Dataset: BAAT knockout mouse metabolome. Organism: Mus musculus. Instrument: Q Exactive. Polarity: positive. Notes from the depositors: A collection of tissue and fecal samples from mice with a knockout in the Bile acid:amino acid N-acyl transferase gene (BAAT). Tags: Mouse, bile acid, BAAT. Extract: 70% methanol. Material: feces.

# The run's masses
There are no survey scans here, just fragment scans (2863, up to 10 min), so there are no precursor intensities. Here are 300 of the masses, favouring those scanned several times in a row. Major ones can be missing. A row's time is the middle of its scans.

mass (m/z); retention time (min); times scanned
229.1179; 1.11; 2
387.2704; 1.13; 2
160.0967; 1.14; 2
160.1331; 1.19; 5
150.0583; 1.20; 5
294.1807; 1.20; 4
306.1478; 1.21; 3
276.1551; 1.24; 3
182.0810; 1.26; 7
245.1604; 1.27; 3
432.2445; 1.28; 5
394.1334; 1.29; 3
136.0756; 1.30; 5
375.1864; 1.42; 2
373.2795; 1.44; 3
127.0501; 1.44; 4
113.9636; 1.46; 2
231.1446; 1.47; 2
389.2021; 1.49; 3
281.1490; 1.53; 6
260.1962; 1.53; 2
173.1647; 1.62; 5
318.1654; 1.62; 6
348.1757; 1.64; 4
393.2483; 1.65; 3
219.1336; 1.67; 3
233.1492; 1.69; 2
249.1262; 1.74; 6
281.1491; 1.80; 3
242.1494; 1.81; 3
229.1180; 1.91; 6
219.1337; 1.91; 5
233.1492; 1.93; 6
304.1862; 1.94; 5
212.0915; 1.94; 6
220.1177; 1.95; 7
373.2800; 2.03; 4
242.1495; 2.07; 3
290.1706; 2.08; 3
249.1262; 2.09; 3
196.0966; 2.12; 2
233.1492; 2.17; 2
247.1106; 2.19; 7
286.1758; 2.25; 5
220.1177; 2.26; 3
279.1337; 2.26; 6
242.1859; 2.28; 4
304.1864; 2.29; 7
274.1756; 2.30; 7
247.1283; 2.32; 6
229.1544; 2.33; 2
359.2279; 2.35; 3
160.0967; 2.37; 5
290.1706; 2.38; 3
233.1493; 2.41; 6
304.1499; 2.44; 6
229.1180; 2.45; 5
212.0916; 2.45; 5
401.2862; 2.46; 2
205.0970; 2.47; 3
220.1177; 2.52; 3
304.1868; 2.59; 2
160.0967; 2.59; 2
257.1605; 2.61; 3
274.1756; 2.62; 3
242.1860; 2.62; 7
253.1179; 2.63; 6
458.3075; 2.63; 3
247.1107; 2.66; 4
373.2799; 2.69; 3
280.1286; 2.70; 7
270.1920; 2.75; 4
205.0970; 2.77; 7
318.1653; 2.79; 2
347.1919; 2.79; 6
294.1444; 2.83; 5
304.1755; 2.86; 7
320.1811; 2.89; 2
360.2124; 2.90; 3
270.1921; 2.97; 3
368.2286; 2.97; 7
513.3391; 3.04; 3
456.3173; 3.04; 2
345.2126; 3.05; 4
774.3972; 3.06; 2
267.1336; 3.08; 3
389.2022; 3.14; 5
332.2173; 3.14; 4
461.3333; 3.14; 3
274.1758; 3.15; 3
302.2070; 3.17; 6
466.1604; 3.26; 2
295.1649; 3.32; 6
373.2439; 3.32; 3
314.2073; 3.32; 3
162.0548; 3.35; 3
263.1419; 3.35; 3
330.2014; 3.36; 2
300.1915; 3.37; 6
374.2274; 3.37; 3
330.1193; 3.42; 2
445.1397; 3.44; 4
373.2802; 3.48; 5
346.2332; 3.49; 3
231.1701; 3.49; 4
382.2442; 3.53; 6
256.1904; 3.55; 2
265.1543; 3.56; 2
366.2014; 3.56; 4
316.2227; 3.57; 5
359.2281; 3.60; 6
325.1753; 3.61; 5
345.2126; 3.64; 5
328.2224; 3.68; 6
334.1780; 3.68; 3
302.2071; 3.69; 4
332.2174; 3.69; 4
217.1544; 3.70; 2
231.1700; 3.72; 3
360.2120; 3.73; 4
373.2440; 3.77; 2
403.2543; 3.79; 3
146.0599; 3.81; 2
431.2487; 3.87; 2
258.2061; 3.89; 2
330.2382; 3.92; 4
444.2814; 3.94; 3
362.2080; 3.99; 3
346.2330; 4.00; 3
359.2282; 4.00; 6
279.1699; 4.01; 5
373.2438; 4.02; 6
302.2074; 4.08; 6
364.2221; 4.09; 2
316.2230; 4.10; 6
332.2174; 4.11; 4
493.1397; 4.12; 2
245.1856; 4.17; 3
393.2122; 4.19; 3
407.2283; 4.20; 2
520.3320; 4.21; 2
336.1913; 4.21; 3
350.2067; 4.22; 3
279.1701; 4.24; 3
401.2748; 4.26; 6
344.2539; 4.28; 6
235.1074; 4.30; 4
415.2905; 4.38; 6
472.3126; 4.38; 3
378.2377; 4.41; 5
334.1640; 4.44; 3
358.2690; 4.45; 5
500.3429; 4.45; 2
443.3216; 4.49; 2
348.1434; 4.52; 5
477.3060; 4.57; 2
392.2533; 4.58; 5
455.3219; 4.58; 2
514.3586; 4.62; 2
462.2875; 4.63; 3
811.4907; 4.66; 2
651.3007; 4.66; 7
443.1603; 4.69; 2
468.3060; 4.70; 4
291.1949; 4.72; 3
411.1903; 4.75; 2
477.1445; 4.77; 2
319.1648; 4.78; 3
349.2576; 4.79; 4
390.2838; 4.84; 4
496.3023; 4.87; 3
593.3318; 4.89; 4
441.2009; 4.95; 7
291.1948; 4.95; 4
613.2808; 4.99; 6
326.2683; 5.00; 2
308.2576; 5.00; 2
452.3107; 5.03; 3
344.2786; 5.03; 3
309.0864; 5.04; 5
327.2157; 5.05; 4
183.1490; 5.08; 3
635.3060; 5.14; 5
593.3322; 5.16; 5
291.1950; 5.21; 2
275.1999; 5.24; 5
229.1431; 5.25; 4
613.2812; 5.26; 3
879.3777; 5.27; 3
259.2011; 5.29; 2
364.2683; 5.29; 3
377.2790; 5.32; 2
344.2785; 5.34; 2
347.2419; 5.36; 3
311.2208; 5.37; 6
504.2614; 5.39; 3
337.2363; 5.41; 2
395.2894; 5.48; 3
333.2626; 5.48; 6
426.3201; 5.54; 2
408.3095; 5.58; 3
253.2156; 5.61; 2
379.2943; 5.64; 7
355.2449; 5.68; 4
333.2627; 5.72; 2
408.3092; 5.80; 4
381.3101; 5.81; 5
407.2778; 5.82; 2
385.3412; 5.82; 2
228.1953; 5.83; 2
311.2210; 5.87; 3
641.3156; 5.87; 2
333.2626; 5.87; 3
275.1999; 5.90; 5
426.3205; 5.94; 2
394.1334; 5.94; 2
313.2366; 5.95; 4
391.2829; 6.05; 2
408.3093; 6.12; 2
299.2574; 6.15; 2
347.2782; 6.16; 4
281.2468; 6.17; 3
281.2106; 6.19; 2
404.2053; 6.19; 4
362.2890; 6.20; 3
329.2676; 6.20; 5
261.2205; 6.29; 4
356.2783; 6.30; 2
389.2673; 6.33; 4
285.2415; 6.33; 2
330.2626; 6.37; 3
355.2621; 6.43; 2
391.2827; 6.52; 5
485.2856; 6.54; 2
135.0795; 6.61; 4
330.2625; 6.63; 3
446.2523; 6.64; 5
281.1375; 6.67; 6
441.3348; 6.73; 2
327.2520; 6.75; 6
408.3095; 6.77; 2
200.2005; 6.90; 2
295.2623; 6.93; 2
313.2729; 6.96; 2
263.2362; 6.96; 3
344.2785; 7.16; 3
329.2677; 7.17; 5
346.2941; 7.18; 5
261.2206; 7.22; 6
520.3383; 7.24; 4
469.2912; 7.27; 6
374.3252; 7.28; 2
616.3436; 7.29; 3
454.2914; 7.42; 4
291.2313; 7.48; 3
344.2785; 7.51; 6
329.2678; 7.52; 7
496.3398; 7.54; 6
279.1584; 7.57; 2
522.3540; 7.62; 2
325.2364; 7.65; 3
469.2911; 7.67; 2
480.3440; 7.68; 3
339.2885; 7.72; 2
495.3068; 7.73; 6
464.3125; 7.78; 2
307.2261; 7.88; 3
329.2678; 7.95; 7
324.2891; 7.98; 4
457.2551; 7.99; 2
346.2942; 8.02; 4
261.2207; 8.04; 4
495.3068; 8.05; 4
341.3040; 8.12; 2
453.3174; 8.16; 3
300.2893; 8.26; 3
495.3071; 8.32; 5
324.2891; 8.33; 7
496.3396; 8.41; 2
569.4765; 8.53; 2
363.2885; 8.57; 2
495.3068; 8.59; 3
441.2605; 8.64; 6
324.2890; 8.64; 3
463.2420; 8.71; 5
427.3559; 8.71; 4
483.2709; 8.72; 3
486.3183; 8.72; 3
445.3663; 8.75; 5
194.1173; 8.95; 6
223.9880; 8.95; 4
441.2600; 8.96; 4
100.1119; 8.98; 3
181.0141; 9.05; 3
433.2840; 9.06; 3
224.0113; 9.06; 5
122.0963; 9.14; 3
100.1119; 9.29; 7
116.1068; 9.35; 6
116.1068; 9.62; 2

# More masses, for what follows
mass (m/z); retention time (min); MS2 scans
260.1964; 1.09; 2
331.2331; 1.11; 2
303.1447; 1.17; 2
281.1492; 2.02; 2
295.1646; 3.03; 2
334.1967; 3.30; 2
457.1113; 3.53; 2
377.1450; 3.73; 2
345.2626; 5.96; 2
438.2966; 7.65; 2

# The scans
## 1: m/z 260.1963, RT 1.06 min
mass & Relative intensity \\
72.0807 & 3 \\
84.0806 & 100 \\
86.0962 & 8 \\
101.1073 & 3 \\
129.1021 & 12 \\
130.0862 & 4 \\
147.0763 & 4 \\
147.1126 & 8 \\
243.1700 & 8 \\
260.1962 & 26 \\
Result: C12H25N3O3, seen as [M+H]+. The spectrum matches H-Lys-Leu-OH, CC(C)CC(NC(=O)C(N)CCCCN)C(=O)O (MSI level 2). Could also be Lysyl-Isoleucine (CCC(C)C(NC(=O)C(N)CCCCN)C(=O)O). Belongs to Organic acids and derivatives / Carboxylic acids and derivatives.
Annotated peaks: 84.0806 = C5H10N+ loss of C7H16N2O3; 86.0962 = C5H12N+ loss of C7H14N2O3; 101.1073 = C5H13N2+ loss of C7H13NO3; 129.1021 = C6H13N2O+ loss of C6H13NO2; 130.0862 = C6H12NO2+ loss of C6H14N2O; 147.0763 = C5H11N2O3+ loss of C7H15N; 147.1126 = C6H15N2O2+ loss of C6H11NO; 243.1700 = C12H23N2O3+ loss of NH3; 260.1962 = precursor

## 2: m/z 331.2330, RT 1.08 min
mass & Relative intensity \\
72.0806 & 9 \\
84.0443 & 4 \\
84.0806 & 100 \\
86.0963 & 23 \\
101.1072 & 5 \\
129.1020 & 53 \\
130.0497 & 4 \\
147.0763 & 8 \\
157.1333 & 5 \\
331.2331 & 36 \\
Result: Tentatively Lys-Ala-Leu, CC(C)CC(NC(=O)C(C)NC(=O)C(N)CCCCN)C(=O)O or a related isomer (C15H30N4O4, [M+H]+). (p = 0.52). Likely class: Polypeptides.
Annotated peaks: 72.0806 = C4H10N+; 84.0443 = C4H6NO+; 84.0806 = C5H10N+; 86.0963 = C5H12N+; 101.1072 = C5H13N2+; 129.1020 = C6H13N2O+; 130.0497 = C5H8NO3+; 147.0763 = C5H11N2O3+ loss of C10H20N2O; 157.1333 = C8H17N2O+ loss of C7H14N2O3; 331.2331 = precursor

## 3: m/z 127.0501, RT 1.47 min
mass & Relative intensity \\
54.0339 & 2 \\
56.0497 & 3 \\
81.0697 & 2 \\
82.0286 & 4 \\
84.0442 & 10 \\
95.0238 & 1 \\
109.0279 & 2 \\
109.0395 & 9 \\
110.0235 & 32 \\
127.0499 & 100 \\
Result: C5H6N2O2, seen as [M+H]+. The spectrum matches Thymine, Cc1cnc(O)nc1O (MSI level 2). Belongs to Organoheterocyclic compounds / Diazines.
Annotated peaks: 54.0339 = C3H4N+ loss of C2H3NO2; 56.0497 = C3H6N+ loss of C2HNO2; 82.0286 = C4H4NO+ loss of CH3NO; 84.0442 = C4H6NO+ loss of HNCO; 109.0395 = C5H5N2O+ loss of H2O; 110.0235 = C5H4NO2+ loss of NH3; 127.0499 = precursor

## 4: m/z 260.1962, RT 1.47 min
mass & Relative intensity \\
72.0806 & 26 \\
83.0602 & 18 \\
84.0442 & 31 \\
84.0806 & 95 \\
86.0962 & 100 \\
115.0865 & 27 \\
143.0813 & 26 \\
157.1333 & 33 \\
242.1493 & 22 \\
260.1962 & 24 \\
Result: Tentative: Lysyl-Isoleucine (C12H25N3O3, [M+H]+), CCC(C)C(NC(=O)C(N)CCCCN)C(=O)O, or a close isomer. Could also be isoleucyl-lysine (CCC(C)C(N)C(=O)NC(CCCCN)C(=O)O). Compound class: Carboxylic acids and derivatives.
Annotated peaks: 72.0806 = C4H10N+ loss of C8H16N2O3; 84.0442 = C4H6NO+ loss of C8H20N2O2; 84.0806 = C5H10N+ loss of C7H16N2O3; 86.0962 = C5H12N+ loss of C7H14N2O3; 260.1962 = precursor

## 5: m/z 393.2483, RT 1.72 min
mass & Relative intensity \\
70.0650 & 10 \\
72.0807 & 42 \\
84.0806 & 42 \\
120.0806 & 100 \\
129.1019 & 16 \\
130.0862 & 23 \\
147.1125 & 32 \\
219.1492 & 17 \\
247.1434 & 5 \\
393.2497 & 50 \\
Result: Tentatively valylphenylalanyllysine, CC(C)C(N)C(=O)NC(Cc1ccccc1)C(=O)NC(CCCCN)C(=O)O or a related isomer (C20H32N4O4, [M+H]+). (p = 0.69). Likely class: Polypeptides.
Annotated peaks: 70.0650 = C4H8N+; 72.0807 = C4H10N+; 84.0806 = C5H10N+; 120.0806 = C8H10N+; 129.1019 = C6H13N2O+; 130.0862 = C6H12NO2+; 147.1125 = C6H15N2O2+; 219.1492 = C13H19N2O+ loss of C7H14N2O3; 247.1434 = C14H19N2O2+ loss of C6H14N2O2; 393.2497 = precursor

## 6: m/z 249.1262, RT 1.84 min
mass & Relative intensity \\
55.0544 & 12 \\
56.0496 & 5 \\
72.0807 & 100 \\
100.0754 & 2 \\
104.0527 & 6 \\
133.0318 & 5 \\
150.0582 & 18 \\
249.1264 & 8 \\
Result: Level 2: C10H20N2O3S | [M+H]+ | CSCCC(NC(=O)C(N)C(C)C)C(=O)O. (Carboxylic acids and derivatives).
Annotated peaks: 55.0544 = C4H7+ loss of C6H14N2O3S; 56.0496 = C3H6N+ loss of C7H15NO3S; 72.0807 = C4H10N+ valine immonium; 104.0527 = C4H10NS+ loss of C6H11NO3; 133.0318 = C5H9O2S+ loss of C5H12N2O; 150.0582 = C5H12NO2S+ loss of C5H9NO; 249.1264 = precursor

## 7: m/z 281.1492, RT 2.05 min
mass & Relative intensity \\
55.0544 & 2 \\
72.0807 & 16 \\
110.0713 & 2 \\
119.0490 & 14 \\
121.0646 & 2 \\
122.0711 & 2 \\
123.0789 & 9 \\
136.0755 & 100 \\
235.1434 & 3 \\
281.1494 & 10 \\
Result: C14H20N2O4, seen as [M+H]+. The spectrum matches Tyrosyl-Valine, CC(C)C(NC(=O)C(N)Cc1ccc(O)cc1)C(=O)O (MSI level 2). Class: Organic acids and derivatives > Carboxylic acids and derivatives.
Annotated peaks: 72.0807 = C4H10N+ valine immonium; 119.0490 = C8H7O+ loss of C6H14N2O3; 121.0646 = C8H9O+ loss of C6H12N2O3; 136.0755 = C8H10NO+ tyrosine immonium; 235.1434 = C13H19N2O2+ loss of CH2O2; 281.1494 = precursor

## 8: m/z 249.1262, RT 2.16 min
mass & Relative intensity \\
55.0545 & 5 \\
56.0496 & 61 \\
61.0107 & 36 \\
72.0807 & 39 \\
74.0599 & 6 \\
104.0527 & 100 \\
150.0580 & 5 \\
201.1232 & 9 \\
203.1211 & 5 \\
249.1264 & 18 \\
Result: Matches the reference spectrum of met-val. Formula C10H20N2O3S, ion [M+H]+, structure CSCCC(N)C(=O)NC(C(=O)O)C(C)C. Isomers are not excluded. Class: Organic acids and derivatives / Carboxylic acids and derivatives.
Annotated peaks: 55.0545 = C4H7+ loss of C6H14N2O3S; 56.0496 = C3H6N+ loss of C7H15NO3S; 61.0107 = C2H5S+ loss of C8H16N2O3; 72.0807 = C4H10N+ valine immonium; 74.0599 = C3H8NO+ loss of C7H13NO2S; 104.0527 = C4H10NS+ loss of C6H11NO3; 201.1232 = C9H17N2O3+ loss of CH4S; 203.1211 = C9H19N2OS+ loss of CH2O2; 249.1264 = precursor

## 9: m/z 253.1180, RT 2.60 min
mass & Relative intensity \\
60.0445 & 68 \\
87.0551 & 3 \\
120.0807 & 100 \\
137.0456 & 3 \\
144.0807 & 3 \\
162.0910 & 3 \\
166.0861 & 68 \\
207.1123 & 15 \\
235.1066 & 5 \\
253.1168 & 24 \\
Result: Tentative: Ser-phe (C12H16N2O4, [M+H]+), NC(CO)C(=O)NC(Cc1ccccc1)C(=O)O, or a close isomer. Class: Organic acids and derivatives > Carboxylic acids and derivatives.
Annotated peaks: 60.0445 = C2H6NO+ loss of C10H11NO3; 87.0551 = C3H7N2O+ loss of C9H10O3; 120.0807 = C8H10N+ loss of C4H7NO4; 144.0807 = C10H10N+ loss of C2H7NO4; 162.0910 = C10H12NO+ loss of C2H5NO3; 166.0861 = C9H12NO2+ loss of C3H5NO2; 207.1123 = C11H15N2O2+ loss of CH2O2; 235.1066 = C12H15N2O3+ loss of H2O; 253.1168 = precursor

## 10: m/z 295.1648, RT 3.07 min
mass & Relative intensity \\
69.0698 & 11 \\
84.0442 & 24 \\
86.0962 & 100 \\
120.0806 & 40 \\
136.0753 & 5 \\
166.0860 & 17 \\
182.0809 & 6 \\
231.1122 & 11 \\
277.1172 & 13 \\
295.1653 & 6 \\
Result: Tentatively H-Leu-Tyr-OH, CC(C)CC(N)C(=O)NC(Cc1ccc(O)cc1)C(=O)O or a related isomer (C15H22N2O4, [M+H]+). (p = 0.55). Likely class: Carboxylic acids and derivatives.
Annotated peaks: 69.0698 = C5H9+; 84.0442 = C4H6NO+; 86.0962 = C5H12N+; 120.0806 = C8H10N+ loss of C7H13NO4; 136.0753 = C8H10NO+ loss of C7H13NO3; 166.0860 = C9H12NO2+ loss of C6H11NO2; 182.0809 = C9H12NO3+ loss of C6H11NO; 231.1122 = C13H15N2O2+; 295.1653 = precursor

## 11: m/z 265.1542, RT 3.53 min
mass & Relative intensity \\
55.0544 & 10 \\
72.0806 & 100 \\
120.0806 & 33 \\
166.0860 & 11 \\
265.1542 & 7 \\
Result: Likely Valylphenylalanine, CC(C)C(N)C(=O)NC(Cc1ccccc1)C(=O)O or a close isomer (C14H20N2O3, [M+H]+). (p = 0.77). Likely class: Carboxylic acids and derivatives.
Annotated peaks: 55.0544 = C4H7+; 72.0806 = C4H10N+ loss of C10H11NO3; 120.0806 = C8H10N+ loss of C6H11NO3; 166.0860 = C9H12NO2+ loss of C5H9NO; 265.1542 = precursor

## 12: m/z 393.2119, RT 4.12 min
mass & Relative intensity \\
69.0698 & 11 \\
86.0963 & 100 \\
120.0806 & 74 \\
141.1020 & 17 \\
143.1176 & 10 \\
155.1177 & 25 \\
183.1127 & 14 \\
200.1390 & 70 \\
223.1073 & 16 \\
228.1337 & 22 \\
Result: Tentatively Asn-Ile-Phe, CCC(C)C(NC(=O)C(N)CC(N)=O)C(=O)NC(Cc1ccccc1)C(=O)O or a related isomer (C19H28N4O5, [M+H]+). (p = 0.53). Likely class: Polypeptides.
Annotated peaks: 69.0698 = C5H9+; 86.0963 = C5H12N+; 120.0806 = C8H10N+; 141.1020 = C7H13N2O+; 143.1176 = C7H15N2O+; 155.1177 = C8H15N2O+; 183.1127 = C9H15N2O2+; 200.1390 = C9H18N3O2+ loss of C10H11NO3; 223.1073 = C11H15N2O3+ loss of C8H14N2O2; 228.1337 = C10H18N3O3+ loss of C9H11NO2
Possible structures for C19H28N4O5 [M+H]+ (probability): Asn-Ile-Phe, CCC(C)C(NC(=O)C(N)CC(N)=O)C(=O)NC(Cc1ccccc1)C(=O)O: 0.10; Asn-Leu-Phe, CC(C)CC(NC(=O)C(N)CC(N)=O)C(=O)NC(Cc1ccccc1)C(=O)O: 0.08; other: 0.82

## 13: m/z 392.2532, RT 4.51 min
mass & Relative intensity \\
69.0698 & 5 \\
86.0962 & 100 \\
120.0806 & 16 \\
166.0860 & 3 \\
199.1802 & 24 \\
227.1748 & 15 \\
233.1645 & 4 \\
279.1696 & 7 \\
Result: Tentatively Leu-Leu-Phe, CC(C)CC(N)C(=O)NC(CC(C)C)C(=O)NC(Cc1ccccc1)C(=O)O or a related isomer (C21H33N3O4, [M+H]+). (p = 0.52). Likely class: Polypeptides.
Annotated peaks: 69.0698 = C5H9+; 86.0962 = C5H12N+; 120.0806 = C8H10N+; 199.1802 = C11H23N2O+ loss of C10H11NO3; 227.1748 = C12H23N2O2+ loss of C9H11NO2; 233.1645 = C14H21N2O+ loss of C7H13NO3; 279.1696 = C15H23N2O3+ loss of C6H11NO
Possible structures for C21H33N3O4 [M+H]+ (probability): Leu-Leu-Phe, CC(C)CC(N)C(=O)NC(CC(C)C)C(=O)NC(Cc1ccccc1)C(=O)O: 0.21; Ile-Leu-Phe, CCC(C)C(N)C(=O)NC(CC(C)C)C(=O)NC(Cc1ccccc1)C(=O)O: 0.05; Leu-Ile-Phe, CCC(C)C(NC(=O)C(N)CC(C)C)C(=O)NC(Cc1ccccc1)C(=O)O: 0.05; Ile-Ile-Phe, CCC(C)C(N)C(=O)NC(C(=O)NC(Cc1ccccc1)C(=O)O)C(C)CC: 0.04; other: 0.65

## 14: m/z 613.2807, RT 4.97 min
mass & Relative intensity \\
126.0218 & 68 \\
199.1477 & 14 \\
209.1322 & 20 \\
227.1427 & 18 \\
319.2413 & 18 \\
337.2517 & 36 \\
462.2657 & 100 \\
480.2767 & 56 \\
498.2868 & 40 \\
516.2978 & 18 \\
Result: Tentatively 3-Sulfocholyltaurine, CC(CCC(=O)NCCS(=O)(=O)O)C1CCC2C3C(O)CC4CC(OS(=O)(=O)O)CCC4(C)C3CC(O)C12C or a related isomer (C26H45NO10S2, [M+NH4]+). (p = 0.52). Likely class: Steroids and steroid derivatives.
Annotated peaks: 126.0218 = C2H8NO3S+; 199.1477 = C15H19+; 227.1427 = C16H19O+; 516.2978 = C26H46NO7S+ loss of H3NO3S
Possible structures for C26H45NO10S2 [M+NH4]+ (probability): 3-Sulfocholyltaurine, CC(CCC(=O)NCCS(=O)(=O)O)C1CCC2C3C(O)CC4CC(OS(=O)(=O)O)CCC4(C)C3CC(O)C12C: 0.26; CC(CCC(=O)NCCS(=O)(=O)O)C1CCC2C3C(OS(=O)(=O)O)CC4CC(O)CCC4(C)C3CC(O)C12C: 0.16; other: 0.58

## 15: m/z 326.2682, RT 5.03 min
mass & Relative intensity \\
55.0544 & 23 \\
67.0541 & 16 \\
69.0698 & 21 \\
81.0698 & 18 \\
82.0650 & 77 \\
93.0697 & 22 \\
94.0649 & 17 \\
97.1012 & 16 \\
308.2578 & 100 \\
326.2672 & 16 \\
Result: Tentatively the lipid SPB 19:3;O3 (C19H35NO3, [M+H]+). (p = 0.75).
Annotated peaks: 55.0544 = C4H7+; 67.0541 = C5H7+; 69.0698 = C5H9+; 81.0698 = C6H9+; 82.0650 = C5H8N+; 93.0697 = C7H9+; 94.0649 = C6H8N+; 97.1012 = C7H13+; 308.2578 = C19H34NO2+ loss of H2O; 326.2672 = precursor

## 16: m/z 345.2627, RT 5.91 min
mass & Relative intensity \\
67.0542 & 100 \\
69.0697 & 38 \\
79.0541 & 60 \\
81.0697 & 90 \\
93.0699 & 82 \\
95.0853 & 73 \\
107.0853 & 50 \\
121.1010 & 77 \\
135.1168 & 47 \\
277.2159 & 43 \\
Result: Tentatively the lipid FA 18:1;O3 methyl ester (C19H36O5, [M+H]+). (p = 0.51).
Annotated peaks: 67.0542 = C5H7+; 69.0697 = C5H9+; 79.0541 = C6H7+; 81.0697 = C6H9+; 93.0699 = C7H9+; 95.0853 = C7H11+; 107.0853 = C8H11+; 121.1010 = C9H13+; 135.1168 = C10H15+; 277.2159 = C18H29O2+

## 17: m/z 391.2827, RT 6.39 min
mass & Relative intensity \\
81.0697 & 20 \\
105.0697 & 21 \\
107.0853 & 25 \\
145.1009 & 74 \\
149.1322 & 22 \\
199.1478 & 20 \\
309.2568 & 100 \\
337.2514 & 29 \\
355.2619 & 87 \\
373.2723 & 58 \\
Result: Neutral formula C24H38O4 ([M+H]+); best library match 12-Ketolithocholic acid, SMILES CC(CCC(=O)O)C1CCC2C3CCC4CC(O)CCC4(C)C3CC(=O)C12C. Compound class: Lipids and lipid-like molecules > Steroids and steroid derivatives.
Annotated peaks: 81.0697 = C6H9+; 105.0697 = C8H9+; 107.0853 = C8H11+; 145.1009 = C11H13+; 149.1322 = C11H17+; 199.1478 = C15H19+ loss of C9H20O4; 309.2568 = C23H33+; 337.2514 = C24H33O+ loss of 3 H2O; 355.2619 = C24H35O2+ loss of 2 H2O

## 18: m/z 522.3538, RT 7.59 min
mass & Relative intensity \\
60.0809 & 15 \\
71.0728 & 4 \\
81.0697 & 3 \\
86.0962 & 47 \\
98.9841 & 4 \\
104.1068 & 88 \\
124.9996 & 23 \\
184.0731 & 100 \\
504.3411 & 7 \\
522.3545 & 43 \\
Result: LPC 18:1, C26H52NO7P, [M+H]+; lysophosphatidylcholine by its class-specific fragments.
Annotated peaks: 60.0809 = C3H10N+; 86.0962 = C5H12N+; 104.1068 = C5H14NO+; 124.9996 = C2H6O4P+; 184.0731 = C5H15NO4P+; 522.3545 = precursor

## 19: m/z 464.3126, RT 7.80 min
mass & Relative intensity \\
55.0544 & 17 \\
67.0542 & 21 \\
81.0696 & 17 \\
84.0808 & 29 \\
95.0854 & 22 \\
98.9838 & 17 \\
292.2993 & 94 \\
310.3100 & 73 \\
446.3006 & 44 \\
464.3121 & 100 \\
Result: Tentative: LPE O-18:2 (C23H46NO6P, [M+H]+). The chain is known only by its carbons and double bonds. Compound class: ether lysophosphatidylethanolamine.
Annotated peaks: 81.0696 = C6H9+; 84.0808 = C5H10N+; 95.0854 = C7H11+; 98.9838 = H4O4P+; 292.2993 = C20H38N+ loss of C3H9O6P; 310.3100 = C20H40NO+ loss of C3H7O5P; 446.3006 = C23H45NO5P+ loss of H2O; 464.3121 = precursor

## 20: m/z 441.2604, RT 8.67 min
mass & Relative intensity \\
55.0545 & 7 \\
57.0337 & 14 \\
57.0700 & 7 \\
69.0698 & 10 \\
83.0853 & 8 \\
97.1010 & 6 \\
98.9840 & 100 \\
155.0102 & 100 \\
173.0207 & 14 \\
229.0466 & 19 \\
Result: Tentatively the lipid LPG O-14:1 (C20H41O8P, [M+H]+). (p = 0.64).
Annotated peaks: 55.0545 = C4H7+; 57.0337 = C3H5O+; 57.0700 = C4H9+; 69.0698 = C5H9+; 83.0853 = C6H11+; 97.1010 = C7H13+; 98.9840 = H4O4P+; 155.0102 = C3H8O5P+; 173.0207 = C3H10O6P+; 229.0466 = C6H14O7P+

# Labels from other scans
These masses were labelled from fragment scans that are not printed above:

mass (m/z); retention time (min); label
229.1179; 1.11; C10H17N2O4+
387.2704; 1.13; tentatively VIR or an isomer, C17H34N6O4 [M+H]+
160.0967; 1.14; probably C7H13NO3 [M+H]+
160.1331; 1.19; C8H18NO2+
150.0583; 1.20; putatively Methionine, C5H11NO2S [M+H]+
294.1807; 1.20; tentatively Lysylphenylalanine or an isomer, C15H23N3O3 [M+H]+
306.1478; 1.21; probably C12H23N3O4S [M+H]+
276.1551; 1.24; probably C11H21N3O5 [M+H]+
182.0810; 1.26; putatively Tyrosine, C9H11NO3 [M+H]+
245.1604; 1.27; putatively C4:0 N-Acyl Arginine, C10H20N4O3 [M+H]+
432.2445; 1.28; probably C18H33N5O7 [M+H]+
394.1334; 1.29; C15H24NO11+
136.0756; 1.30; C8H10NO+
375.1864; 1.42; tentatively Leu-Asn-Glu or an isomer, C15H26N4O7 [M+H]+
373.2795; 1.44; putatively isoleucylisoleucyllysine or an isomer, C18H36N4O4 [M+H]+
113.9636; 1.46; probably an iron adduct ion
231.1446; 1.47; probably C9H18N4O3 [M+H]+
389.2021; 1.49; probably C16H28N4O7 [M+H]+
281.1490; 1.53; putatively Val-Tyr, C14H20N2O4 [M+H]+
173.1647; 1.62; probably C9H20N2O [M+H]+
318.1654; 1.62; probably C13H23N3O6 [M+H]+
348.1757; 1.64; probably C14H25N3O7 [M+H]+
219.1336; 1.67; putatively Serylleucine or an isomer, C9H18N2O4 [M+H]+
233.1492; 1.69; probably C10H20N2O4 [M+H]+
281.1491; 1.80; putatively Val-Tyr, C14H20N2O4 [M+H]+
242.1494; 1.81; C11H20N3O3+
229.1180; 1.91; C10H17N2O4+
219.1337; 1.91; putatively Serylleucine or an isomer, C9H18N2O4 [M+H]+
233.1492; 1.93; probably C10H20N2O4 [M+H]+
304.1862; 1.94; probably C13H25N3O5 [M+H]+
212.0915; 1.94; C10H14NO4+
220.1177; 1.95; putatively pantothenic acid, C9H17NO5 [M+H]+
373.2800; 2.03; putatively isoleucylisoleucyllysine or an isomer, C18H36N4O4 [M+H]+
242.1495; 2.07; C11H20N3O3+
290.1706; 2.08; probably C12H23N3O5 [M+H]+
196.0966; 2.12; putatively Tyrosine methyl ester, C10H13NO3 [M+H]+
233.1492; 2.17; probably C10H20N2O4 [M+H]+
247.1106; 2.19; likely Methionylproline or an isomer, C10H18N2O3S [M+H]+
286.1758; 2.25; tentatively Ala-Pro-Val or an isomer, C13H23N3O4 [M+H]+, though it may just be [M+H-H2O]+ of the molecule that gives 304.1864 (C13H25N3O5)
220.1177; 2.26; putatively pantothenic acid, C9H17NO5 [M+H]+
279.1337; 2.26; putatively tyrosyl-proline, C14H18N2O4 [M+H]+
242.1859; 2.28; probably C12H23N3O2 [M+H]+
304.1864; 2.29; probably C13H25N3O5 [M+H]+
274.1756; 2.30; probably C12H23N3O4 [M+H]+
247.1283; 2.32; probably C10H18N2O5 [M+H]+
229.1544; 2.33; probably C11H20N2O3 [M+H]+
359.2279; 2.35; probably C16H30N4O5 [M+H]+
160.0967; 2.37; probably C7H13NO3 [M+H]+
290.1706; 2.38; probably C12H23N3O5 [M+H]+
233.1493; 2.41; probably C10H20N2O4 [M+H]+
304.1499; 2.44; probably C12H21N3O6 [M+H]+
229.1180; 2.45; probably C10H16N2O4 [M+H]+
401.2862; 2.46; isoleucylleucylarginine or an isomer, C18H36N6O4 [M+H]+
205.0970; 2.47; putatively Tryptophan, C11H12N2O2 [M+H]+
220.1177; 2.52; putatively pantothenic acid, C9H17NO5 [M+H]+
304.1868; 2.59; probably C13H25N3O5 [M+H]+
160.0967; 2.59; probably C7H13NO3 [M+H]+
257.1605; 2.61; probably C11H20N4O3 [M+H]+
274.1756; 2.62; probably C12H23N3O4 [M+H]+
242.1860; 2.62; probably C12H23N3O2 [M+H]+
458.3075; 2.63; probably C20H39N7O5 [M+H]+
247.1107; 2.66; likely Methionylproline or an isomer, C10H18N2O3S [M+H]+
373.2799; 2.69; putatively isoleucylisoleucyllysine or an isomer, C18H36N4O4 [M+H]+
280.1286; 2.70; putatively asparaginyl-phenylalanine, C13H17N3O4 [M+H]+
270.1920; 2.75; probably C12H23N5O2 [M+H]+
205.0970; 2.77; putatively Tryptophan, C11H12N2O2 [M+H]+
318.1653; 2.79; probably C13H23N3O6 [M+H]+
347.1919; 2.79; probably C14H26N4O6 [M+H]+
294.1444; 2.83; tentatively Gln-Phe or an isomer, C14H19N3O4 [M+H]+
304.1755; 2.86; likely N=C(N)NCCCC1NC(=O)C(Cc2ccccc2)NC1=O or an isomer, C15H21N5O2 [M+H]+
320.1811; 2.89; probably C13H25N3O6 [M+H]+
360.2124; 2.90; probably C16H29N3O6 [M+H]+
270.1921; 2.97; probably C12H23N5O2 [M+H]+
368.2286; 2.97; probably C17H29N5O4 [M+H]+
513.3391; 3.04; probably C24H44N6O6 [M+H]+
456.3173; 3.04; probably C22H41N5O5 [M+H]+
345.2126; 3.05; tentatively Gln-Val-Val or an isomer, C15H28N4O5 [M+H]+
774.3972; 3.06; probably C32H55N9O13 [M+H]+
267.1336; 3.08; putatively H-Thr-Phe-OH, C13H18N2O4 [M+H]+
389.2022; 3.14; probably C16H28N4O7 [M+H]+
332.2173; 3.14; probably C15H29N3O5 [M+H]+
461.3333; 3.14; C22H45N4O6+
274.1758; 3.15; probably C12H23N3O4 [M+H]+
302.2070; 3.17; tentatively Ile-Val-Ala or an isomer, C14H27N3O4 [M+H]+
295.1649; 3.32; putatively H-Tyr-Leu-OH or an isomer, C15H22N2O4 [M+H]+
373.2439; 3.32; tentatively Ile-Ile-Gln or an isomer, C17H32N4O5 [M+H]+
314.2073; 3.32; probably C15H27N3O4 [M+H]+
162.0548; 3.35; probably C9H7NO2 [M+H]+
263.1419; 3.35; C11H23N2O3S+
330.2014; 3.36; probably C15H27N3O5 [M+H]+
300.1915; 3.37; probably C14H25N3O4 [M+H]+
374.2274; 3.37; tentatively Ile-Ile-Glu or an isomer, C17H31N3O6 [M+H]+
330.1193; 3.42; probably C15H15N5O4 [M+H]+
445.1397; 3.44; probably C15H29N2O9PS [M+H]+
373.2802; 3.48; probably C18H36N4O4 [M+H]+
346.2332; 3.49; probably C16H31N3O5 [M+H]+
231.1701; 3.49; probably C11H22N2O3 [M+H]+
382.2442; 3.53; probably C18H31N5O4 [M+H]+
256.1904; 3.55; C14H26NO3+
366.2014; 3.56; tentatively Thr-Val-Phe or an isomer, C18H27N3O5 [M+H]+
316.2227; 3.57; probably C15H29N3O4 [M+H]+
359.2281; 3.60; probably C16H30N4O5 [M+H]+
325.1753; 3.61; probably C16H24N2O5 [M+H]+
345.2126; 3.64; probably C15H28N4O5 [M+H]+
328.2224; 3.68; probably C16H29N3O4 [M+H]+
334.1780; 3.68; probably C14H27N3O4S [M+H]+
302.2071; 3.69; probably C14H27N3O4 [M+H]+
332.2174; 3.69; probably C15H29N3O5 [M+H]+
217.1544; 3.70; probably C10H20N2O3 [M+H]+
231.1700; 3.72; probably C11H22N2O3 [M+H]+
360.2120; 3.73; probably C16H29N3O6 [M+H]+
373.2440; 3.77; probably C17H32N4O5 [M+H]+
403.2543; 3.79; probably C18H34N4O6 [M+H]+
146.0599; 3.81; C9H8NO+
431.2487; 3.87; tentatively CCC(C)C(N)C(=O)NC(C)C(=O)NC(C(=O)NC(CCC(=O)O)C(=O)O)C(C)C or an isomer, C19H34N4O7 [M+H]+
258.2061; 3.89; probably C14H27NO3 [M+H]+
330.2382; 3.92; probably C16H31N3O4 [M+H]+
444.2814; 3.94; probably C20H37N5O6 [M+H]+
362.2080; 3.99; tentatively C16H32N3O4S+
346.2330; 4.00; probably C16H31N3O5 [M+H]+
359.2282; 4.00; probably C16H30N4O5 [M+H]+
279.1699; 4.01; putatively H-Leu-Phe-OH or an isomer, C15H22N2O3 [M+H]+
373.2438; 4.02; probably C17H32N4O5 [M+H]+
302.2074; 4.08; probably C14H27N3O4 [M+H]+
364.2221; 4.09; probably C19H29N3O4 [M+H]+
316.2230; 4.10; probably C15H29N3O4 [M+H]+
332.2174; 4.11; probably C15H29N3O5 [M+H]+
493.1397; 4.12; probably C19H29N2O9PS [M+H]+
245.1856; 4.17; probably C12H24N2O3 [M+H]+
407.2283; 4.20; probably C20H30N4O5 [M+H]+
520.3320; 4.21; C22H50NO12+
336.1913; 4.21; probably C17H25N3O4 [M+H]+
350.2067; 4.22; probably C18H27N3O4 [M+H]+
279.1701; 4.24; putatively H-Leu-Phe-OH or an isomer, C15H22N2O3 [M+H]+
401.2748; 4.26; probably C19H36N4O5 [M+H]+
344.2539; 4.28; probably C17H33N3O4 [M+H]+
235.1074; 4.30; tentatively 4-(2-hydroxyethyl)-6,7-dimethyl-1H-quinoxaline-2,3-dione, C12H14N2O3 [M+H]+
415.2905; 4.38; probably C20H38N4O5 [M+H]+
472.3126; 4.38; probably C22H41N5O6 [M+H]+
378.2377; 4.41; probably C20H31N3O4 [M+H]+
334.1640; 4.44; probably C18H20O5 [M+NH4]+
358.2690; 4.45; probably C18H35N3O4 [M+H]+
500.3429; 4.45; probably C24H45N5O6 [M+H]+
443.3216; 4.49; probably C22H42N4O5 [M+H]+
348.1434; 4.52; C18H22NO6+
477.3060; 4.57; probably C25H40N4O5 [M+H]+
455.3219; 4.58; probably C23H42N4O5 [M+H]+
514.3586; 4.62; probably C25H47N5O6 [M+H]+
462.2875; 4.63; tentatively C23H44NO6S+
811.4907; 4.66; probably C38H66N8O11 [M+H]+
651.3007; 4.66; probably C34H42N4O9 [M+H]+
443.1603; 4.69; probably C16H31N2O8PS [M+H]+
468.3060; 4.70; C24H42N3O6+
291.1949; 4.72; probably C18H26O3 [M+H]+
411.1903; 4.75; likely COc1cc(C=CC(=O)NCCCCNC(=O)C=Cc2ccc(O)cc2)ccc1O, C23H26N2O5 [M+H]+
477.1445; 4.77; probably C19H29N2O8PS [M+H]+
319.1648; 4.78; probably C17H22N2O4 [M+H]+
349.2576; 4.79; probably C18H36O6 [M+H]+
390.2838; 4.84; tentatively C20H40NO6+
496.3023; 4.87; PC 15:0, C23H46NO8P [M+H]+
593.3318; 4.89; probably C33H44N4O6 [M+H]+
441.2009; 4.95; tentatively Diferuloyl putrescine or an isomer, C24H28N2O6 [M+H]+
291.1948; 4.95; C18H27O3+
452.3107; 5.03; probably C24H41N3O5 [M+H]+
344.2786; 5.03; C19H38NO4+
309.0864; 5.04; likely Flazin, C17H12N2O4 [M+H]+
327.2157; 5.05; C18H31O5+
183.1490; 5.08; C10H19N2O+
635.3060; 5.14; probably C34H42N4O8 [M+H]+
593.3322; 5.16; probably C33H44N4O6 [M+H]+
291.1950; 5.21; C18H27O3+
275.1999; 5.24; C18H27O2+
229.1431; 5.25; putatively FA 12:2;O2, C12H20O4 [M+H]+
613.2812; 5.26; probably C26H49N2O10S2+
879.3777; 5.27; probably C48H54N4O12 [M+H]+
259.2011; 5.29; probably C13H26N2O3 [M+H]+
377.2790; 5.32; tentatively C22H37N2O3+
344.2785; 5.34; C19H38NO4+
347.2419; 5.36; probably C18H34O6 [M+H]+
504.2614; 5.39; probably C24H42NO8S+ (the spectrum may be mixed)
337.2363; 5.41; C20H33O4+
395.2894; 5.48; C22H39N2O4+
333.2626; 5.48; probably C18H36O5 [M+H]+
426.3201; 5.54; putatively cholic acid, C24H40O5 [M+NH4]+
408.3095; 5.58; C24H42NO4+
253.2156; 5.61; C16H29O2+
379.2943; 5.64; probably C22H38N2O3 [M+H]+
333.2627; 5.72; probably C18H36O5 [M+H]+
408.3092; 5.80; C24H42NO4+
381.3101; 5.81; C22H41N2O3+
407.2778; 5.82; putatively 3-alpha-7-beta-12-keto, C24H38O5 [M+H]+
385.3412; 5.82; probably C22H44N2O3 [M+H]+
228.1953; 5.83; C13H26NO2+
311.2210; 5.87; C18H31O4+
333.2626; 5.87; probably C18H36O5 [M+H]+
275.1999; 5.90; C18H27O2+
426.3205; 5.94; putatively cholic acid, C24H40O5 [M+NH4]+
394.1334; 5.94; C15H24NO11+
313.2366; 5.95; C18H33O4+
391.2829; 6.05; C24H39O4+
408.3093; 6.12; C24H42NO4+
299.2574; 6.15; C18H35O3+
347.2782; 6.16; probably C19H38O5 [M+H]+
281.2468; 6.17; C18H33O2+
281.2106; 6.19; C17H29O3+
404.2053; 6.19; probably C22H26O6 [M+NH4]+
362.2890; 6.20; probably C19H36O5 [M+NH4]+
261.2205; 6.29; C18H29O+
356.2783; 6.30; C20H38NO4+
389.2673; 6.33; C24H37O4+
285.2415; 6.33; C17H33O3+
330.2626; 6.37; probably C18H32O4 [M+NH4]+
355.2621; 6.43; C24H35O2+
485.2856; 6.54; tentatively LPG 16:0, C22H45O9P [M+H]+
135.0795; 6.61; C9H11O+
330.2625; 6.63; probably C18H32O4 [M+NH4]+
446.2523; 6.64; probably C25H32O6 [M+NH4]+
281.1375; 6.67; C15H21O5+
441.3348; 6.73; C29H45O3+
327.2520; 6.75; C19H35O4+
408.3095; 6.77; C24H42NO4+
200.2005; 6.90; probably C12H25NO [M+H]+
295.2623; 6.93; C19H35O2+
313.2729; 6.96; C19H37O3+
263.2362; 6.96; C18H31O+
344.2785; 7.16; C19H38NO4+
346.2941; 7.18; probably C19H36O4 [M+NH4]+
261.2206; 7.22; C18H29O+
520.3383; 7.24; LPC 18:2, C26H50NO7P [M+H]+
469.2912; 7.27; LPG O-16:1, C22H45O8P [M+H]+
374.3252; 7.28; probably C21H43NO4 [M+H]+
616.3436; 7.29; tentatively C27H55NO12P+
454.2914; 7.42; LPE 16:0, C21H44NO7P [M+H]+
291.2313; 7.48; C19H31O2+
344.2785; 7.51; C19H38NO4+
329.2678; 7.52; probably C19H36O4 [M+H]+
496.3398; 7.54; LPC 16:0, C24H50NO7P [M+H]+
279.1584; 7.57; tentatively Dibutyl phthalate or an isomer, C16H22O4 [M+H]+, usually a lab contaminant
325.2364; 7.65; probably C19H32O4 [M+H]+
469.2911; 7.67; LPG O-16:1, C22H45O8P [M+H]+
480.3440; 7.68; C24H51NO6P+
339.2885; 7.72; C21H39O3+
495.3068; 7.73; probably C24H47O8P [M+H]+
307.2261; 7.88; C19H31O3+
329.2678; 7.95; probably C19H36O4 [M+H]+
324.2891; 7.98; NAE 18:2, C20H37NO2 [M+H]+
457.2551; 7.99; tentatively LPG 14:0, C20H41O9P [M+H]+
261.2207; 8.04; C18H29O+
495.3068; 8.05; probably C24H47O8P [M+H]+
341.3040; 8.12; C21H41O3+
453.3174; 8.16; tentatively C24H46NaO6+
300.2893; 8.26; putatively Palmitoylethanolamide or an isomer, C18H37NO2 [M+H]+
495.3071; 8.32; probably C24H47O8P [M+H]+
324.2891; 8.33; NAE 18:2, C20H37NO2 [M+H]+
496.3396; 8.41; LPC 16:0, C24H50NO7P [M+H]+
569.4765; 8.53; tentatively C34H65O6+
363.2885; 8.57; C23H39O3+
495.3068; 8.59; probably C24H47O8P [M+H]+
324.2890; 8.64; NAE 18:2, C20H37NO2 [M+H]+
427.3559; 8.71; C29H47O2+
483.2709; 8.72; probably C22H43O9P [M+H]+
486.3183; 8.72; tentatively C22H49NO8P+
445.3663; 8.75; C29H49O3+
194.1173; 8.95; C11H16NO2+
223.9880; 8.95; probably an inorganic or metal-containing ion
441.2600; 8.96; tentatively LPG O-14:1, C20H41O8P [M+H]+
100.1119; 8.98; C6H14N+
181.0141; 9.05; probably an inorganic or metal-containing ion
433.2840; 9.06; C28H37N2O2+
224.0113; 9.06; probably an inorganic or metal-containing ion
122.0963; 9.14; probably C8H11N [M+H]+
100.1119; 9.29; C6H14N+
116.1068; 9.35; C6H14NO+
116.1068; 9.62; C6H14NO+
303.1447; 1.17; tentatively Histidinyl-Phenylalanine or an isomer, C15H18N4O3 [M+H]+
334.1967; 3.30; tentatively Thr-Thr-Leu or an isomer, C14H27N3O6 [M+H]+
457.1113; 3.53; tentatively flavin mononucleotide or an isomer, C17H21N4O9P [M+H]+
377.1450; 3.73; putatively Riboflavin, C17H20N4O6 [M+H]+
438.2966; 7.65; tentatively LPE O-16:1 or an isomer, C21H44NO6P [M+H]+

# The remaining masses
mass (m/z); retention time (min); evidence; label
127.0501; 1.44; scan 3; putatively Thymine, C5H6N2O2 [M+H]+
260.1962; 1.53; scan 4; tentatively Lysyl-Isoleucine or an isomer, C12H25N3O3 [M+H]+
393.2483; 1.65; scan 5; tentatively valylphenylalanyllysine or an isomer, C20H32N4O4 [M+H]+
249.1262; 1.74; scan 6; putatively CSCCC(NC(=O)C(N)C(C)C)C(=O)O, C10H20N2O3S [M+H]+
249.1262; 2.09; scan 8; putatively met-val, C10H20N2O3S [M+H]+
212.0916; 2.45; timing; probably [M+H-NH3]+ of the molecule that gives 229.1180 (C10H16N2O4)
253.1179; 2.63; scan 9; tentatively Ser-phe or an isomer, C12H16N2O4 [M+H]+
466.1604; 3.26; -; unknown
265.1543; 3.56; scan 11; likely Valylphenylalanine or an isomer, C14H20N2O3 [M+H]+
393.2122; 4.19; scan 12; tentatively Asn-Ile-Phe or an isomer, C19H28N4O5 [M+H]+
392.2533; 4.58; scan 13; tentatively Leu-Leu-Phe or an isomer, C21H33N3O4 [M+H]+
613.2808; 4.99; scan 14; tentatively 3-Sulfocholyltaurine or an isomer, C26H45NO10S2 [M+NH4]+
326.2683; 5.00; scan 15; tentatively SPB 19:3;O3, C19H35NO3 [M+H]+
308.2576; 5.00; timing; probably [M+H-H2O]+ of the molecule that gives 326.2683 (tentatively SPB 19:3;O3)
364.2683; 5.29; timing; probably [M+NH4]+ of the molecule that gives 347.2419 (C18H34O6)
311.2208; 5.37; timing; probably [M+H-2H2O]+ of the molecule that gives 347.2419 (C18H34O6)
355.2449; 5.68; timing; probably [M+Na]+ of the molecule that gives 333.2627 (C18H36O5)
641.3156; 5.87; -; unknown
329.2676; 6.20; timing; probably [M+H-H2O]+ of the molecule that gives 347.2782 (C19H38O5)
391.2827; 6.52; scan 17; putatively 12-Ketolithocholic acid, C24H38O4 [M+H]+
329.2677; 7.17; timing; probably [M+H]+ of the molecule that gives 346.2941 (C19H36O4)
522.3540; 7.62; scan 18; LPC 18:1, C26H52NO7P [M+H]+
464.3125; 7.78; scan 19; tentatively LPE O-18:2 or an isomer, C23H46NO6P [M+H]+
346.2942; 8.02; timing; probably [M+NH4]+ of the molecule that gives 329.2678 (C19H36O4)
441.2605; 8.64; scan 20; tentatively LPG O-14:1, C20H41O8P [M+H]+
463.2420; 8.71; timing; probably [M+Na]+ of the molecule that gives 441.2605 (tentatively LPG O-14:1)
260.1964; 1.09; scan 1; putatively H-Lys-Leu-OH or an isomer, C12H25N3O3 [M+H]+
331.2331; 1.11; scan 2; tentatively Lys-Ala-Leu or an isomer, C15H30N4O4 [M+H]+
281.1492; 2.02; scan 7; putatively Tyrosyl-Valine, C14H20N2O4 [M+H]+
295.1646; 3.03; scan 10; tentatively H-Leu-Tyr-OH or an isomer, C15H22N2O4 [M+H]+
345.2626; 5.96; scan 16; tentatively FA 18:1;O3 methyl ester, C19H36O5 [M+H]+

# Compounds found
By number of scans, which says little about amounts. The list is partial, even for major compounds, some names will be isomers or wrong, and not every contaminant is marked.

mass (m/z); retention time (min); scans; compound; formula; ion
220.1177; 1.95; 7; putatively pantothenic acid; C9H17NO5; [M+H]+
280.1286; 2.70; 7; putatively asparaginyl-phenylalanine; C13H17N3O4; [M+H]+
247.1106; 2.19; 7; likely Methionylproline or an isomer; C10H18N2O3S; [M+H]+
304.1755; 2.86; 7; likely N=C(N)NCCCC1NC(=O)C(Cc2ccccc2)NC1=O or an isomer; C15H21N5O2; [M+H]+
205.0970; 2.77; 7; putatively Tryptophan; C11H12N2O2; [M+H]+
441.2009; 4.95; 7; tentatively Diferuloyl putrescine or an isomer; C24H28N2O6; [M+H]+
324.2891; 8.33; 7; NAE 18:2; C20H37NO2; [M+H]+
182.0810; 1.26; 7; putatively Tyrosine; C9H11NO3; [M+H]+
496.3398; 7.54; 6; LPC 16:0; C24H50NO7P; [M+H]+
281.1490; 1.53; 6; putatively Val-Tyr; C14H20N2O4; [M+H]+
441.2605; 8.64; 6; tentatively LPG O-14:1; C20H41O8P; [M+H]+
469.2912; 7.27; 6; LPG O-16:1; C22H45O8P; [M+H]+
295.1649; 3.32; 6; putatively H-Tyr-Leu-OH or an isomer; C15H22N2O4; [M+H]+
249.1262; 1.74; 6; putatively CSCCC(NC(=O)C(N)C(C)C)C(=O)O; C10H20N2O3S; [M+H]+
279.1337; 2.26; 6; putatively tyrosyl-proline; C14H18N2O4; [M+H]+
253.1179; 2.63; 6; tentatively Ser-phe or an isomer; C12H16N2O4; [M+H]+
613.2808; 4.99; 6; tentatively 3-Sulfocholyltaurine or an isomer; C26H45NO10S2; [M+NH4]+
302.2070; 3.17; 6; tentatively Ile-Val-Ala or an isomer; C14H27N3O4; [M+H]+
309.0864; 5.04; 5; likely Flazin; C17H12N2O4; [M+H]+
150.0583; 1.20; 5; putatively Methionine; C5H11NO2S; [M+H]+
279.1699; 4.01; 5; putatively H-Leu-Phe-OH or an isomer; C15H22N2O3; [M+H]+
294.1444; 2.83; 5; tentatively Gln-Phe or an isomer; C14H19N3O4; [M+H]+
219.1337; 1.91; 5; putatively Serylleucine or an isomer; C9H18N2O4; [M+H]+
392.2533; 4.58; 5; tentatively Leu-Leu-Phe or an isomer; C21H33N3O4; [M+H]+
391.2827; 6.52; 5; putatively 12-Ketolithocholic acid; C24H38O4; [M+H]+
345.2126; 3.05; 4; tentatively Gln-Val-Val or an isomer; C15H28N4O5; [M+H]+
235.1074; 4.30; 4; tentatively 4-(2-hydroxyethyl)-6,7-dimethyl-1H-quinoxaline-2,3-dione; C12H14N2O3; [M+H]+
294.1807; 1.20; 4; tentatively Lysylphenylalanine or an isomer; C15H23N3O3; [M+H]+
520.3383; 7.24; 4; LPC 18:2; C26H50NO7P; [M+H]+
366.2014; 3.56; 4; tentatively Thr-Val-Phe or an isomer; C18H27N3O5; [M+H]+
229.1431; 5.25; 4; putatively FA 12:2;O2; C12H20O4; [M+H]+
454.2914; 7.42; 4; LPE 16:0; C21H44NO7P; [M+H]+
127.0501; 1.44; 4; putatively Thymine; C5H6N2O2; [M+H]+
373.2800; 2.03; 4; putatively isoleucylisoleucyllysine or an isomer; C18H36N4O4; [M+H]+
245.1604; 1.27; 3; putatively C4:0 N-Acyl Arginine; C10H20N4O3; [M+H]+
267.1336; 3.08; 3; putatively H-Thr-Phe-OH; C13H18N2O4; [M+H]+
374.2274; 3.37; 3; tentatively Ile-Ile-Glu or an isomer; C17H31N3O6; [M+H]+
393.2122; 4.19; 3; tentatively Asn-Ile-Phe or an isomer; C19H28N4O5; [M+H]+
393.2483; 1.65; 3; tentatively valylphenylalanyllysine or an isomer; C20H32N4O4; [M+H]+
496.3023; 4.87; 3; PC 15:0; C23H46NO8P; [M+H]+
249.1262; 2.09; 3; putatively met-val; C10H20N2O3S; [M+H]+
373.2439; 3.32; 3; tentatively Ile-Ile-Gln or an isomer; C17H32N4O5; [M+H]+
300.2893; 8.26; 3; putatively Palmitoylethanolamide or an isomer; C18H37NO2; [M+H]+
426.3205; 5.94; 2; putatively cholic acid; C24H40O5; [M+NH4]+
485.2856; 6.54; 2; tentatively LPG 16:0; C22H45O9P; [M+H]+
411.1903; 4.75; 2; likely COc1cc(C=CC(=O)NCCCCNC(=O)C=Cc2ccc(O)cc2)ccc1O; C23H26N2O5; [M+H]+
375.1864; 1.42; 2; tentatively Leu-Asn-Glu or an isomer; C15H26N4O7; [M+H]+
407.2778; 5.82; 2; putatively 3-alpha-7-beta-12-keto; C24H38O5; [M+H]+
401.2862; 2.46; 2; isoleucylleucylarginine or an isomer; C18H36N6O4; [M+H]+
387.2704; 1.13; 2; tentatively VIR or an isomer; C17H34N6O4; [M+H]+
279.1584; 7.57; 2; tentatively Dibutyl phthalate or an isomer, usually a lab contaminant; C16H22O4; [M+H]+
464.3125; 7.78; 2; tentatively LPE O-18:2 or an isomer; C23H46NO6P; [M+H]+
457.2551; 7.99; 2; tentatively LPG 14:0; C20H41O9P; [M+H]+
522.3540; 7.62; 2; LPC 18:1; C26H52NO7P; [M+H]+
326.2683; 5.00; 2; tentatively SPB 19:3;O3; C19H35NO3; [M+H]+
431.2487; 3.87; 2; tentatively CCC(C)C(N)C(=O)NC(C)C(=O)NC(C(=O)NC(CCC(=O)O)C(=O)O)C(C)C or an isomer; C19H34N4O7; [M+H]+
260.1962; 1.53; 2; tentatively Lysyl-Isoleucine or an isomer; C12H25N3O3; [M+H]+
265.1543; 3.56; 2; likely Valylphenylalanine or an isomer; C14H20N2O3; [M+H]+
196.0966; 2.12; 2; putatively Tyrosine methyl ester; C10H13NO3; [M+H]+
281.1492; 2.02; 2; putatively Tyrosyl-Valine; C14H20N2O4; [M+H]+
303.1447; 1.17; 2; tentatively Histidinyl-Phenylalanine or an isomer; C15H18N4O3; [M+H]+
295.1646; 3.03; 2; tentatively H-Leu-Tyr-OH or an isomer; C15H22N2O4; [M+H]+
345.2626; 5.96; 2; tentatively FA 18:1;O3 methyl ester; C19H36O5; [M+H]+
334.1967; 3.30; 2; tentatively Thr-Thr-Leu or an isomer; C14H27N3O6; [M+H]+
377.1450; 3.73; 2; putatively Riboflavin; C17H20N4O6; [M+H]+
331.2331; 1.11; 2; tentatively Lys-Ala-Leu or an isomer; C15H30N4O4; [M+H]+
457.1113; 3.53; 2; tentatively flavin mononucleotide or an isomer; C17H21N4O9P; [M+H]+
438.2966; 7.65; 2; tentatively LPE O-16:1 or an isomer; C21H44NO6P; [M+H]+
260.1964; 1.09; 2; putatively H-Lys-Leu-OH or an isomer; C12H25N3O3; [M+H]+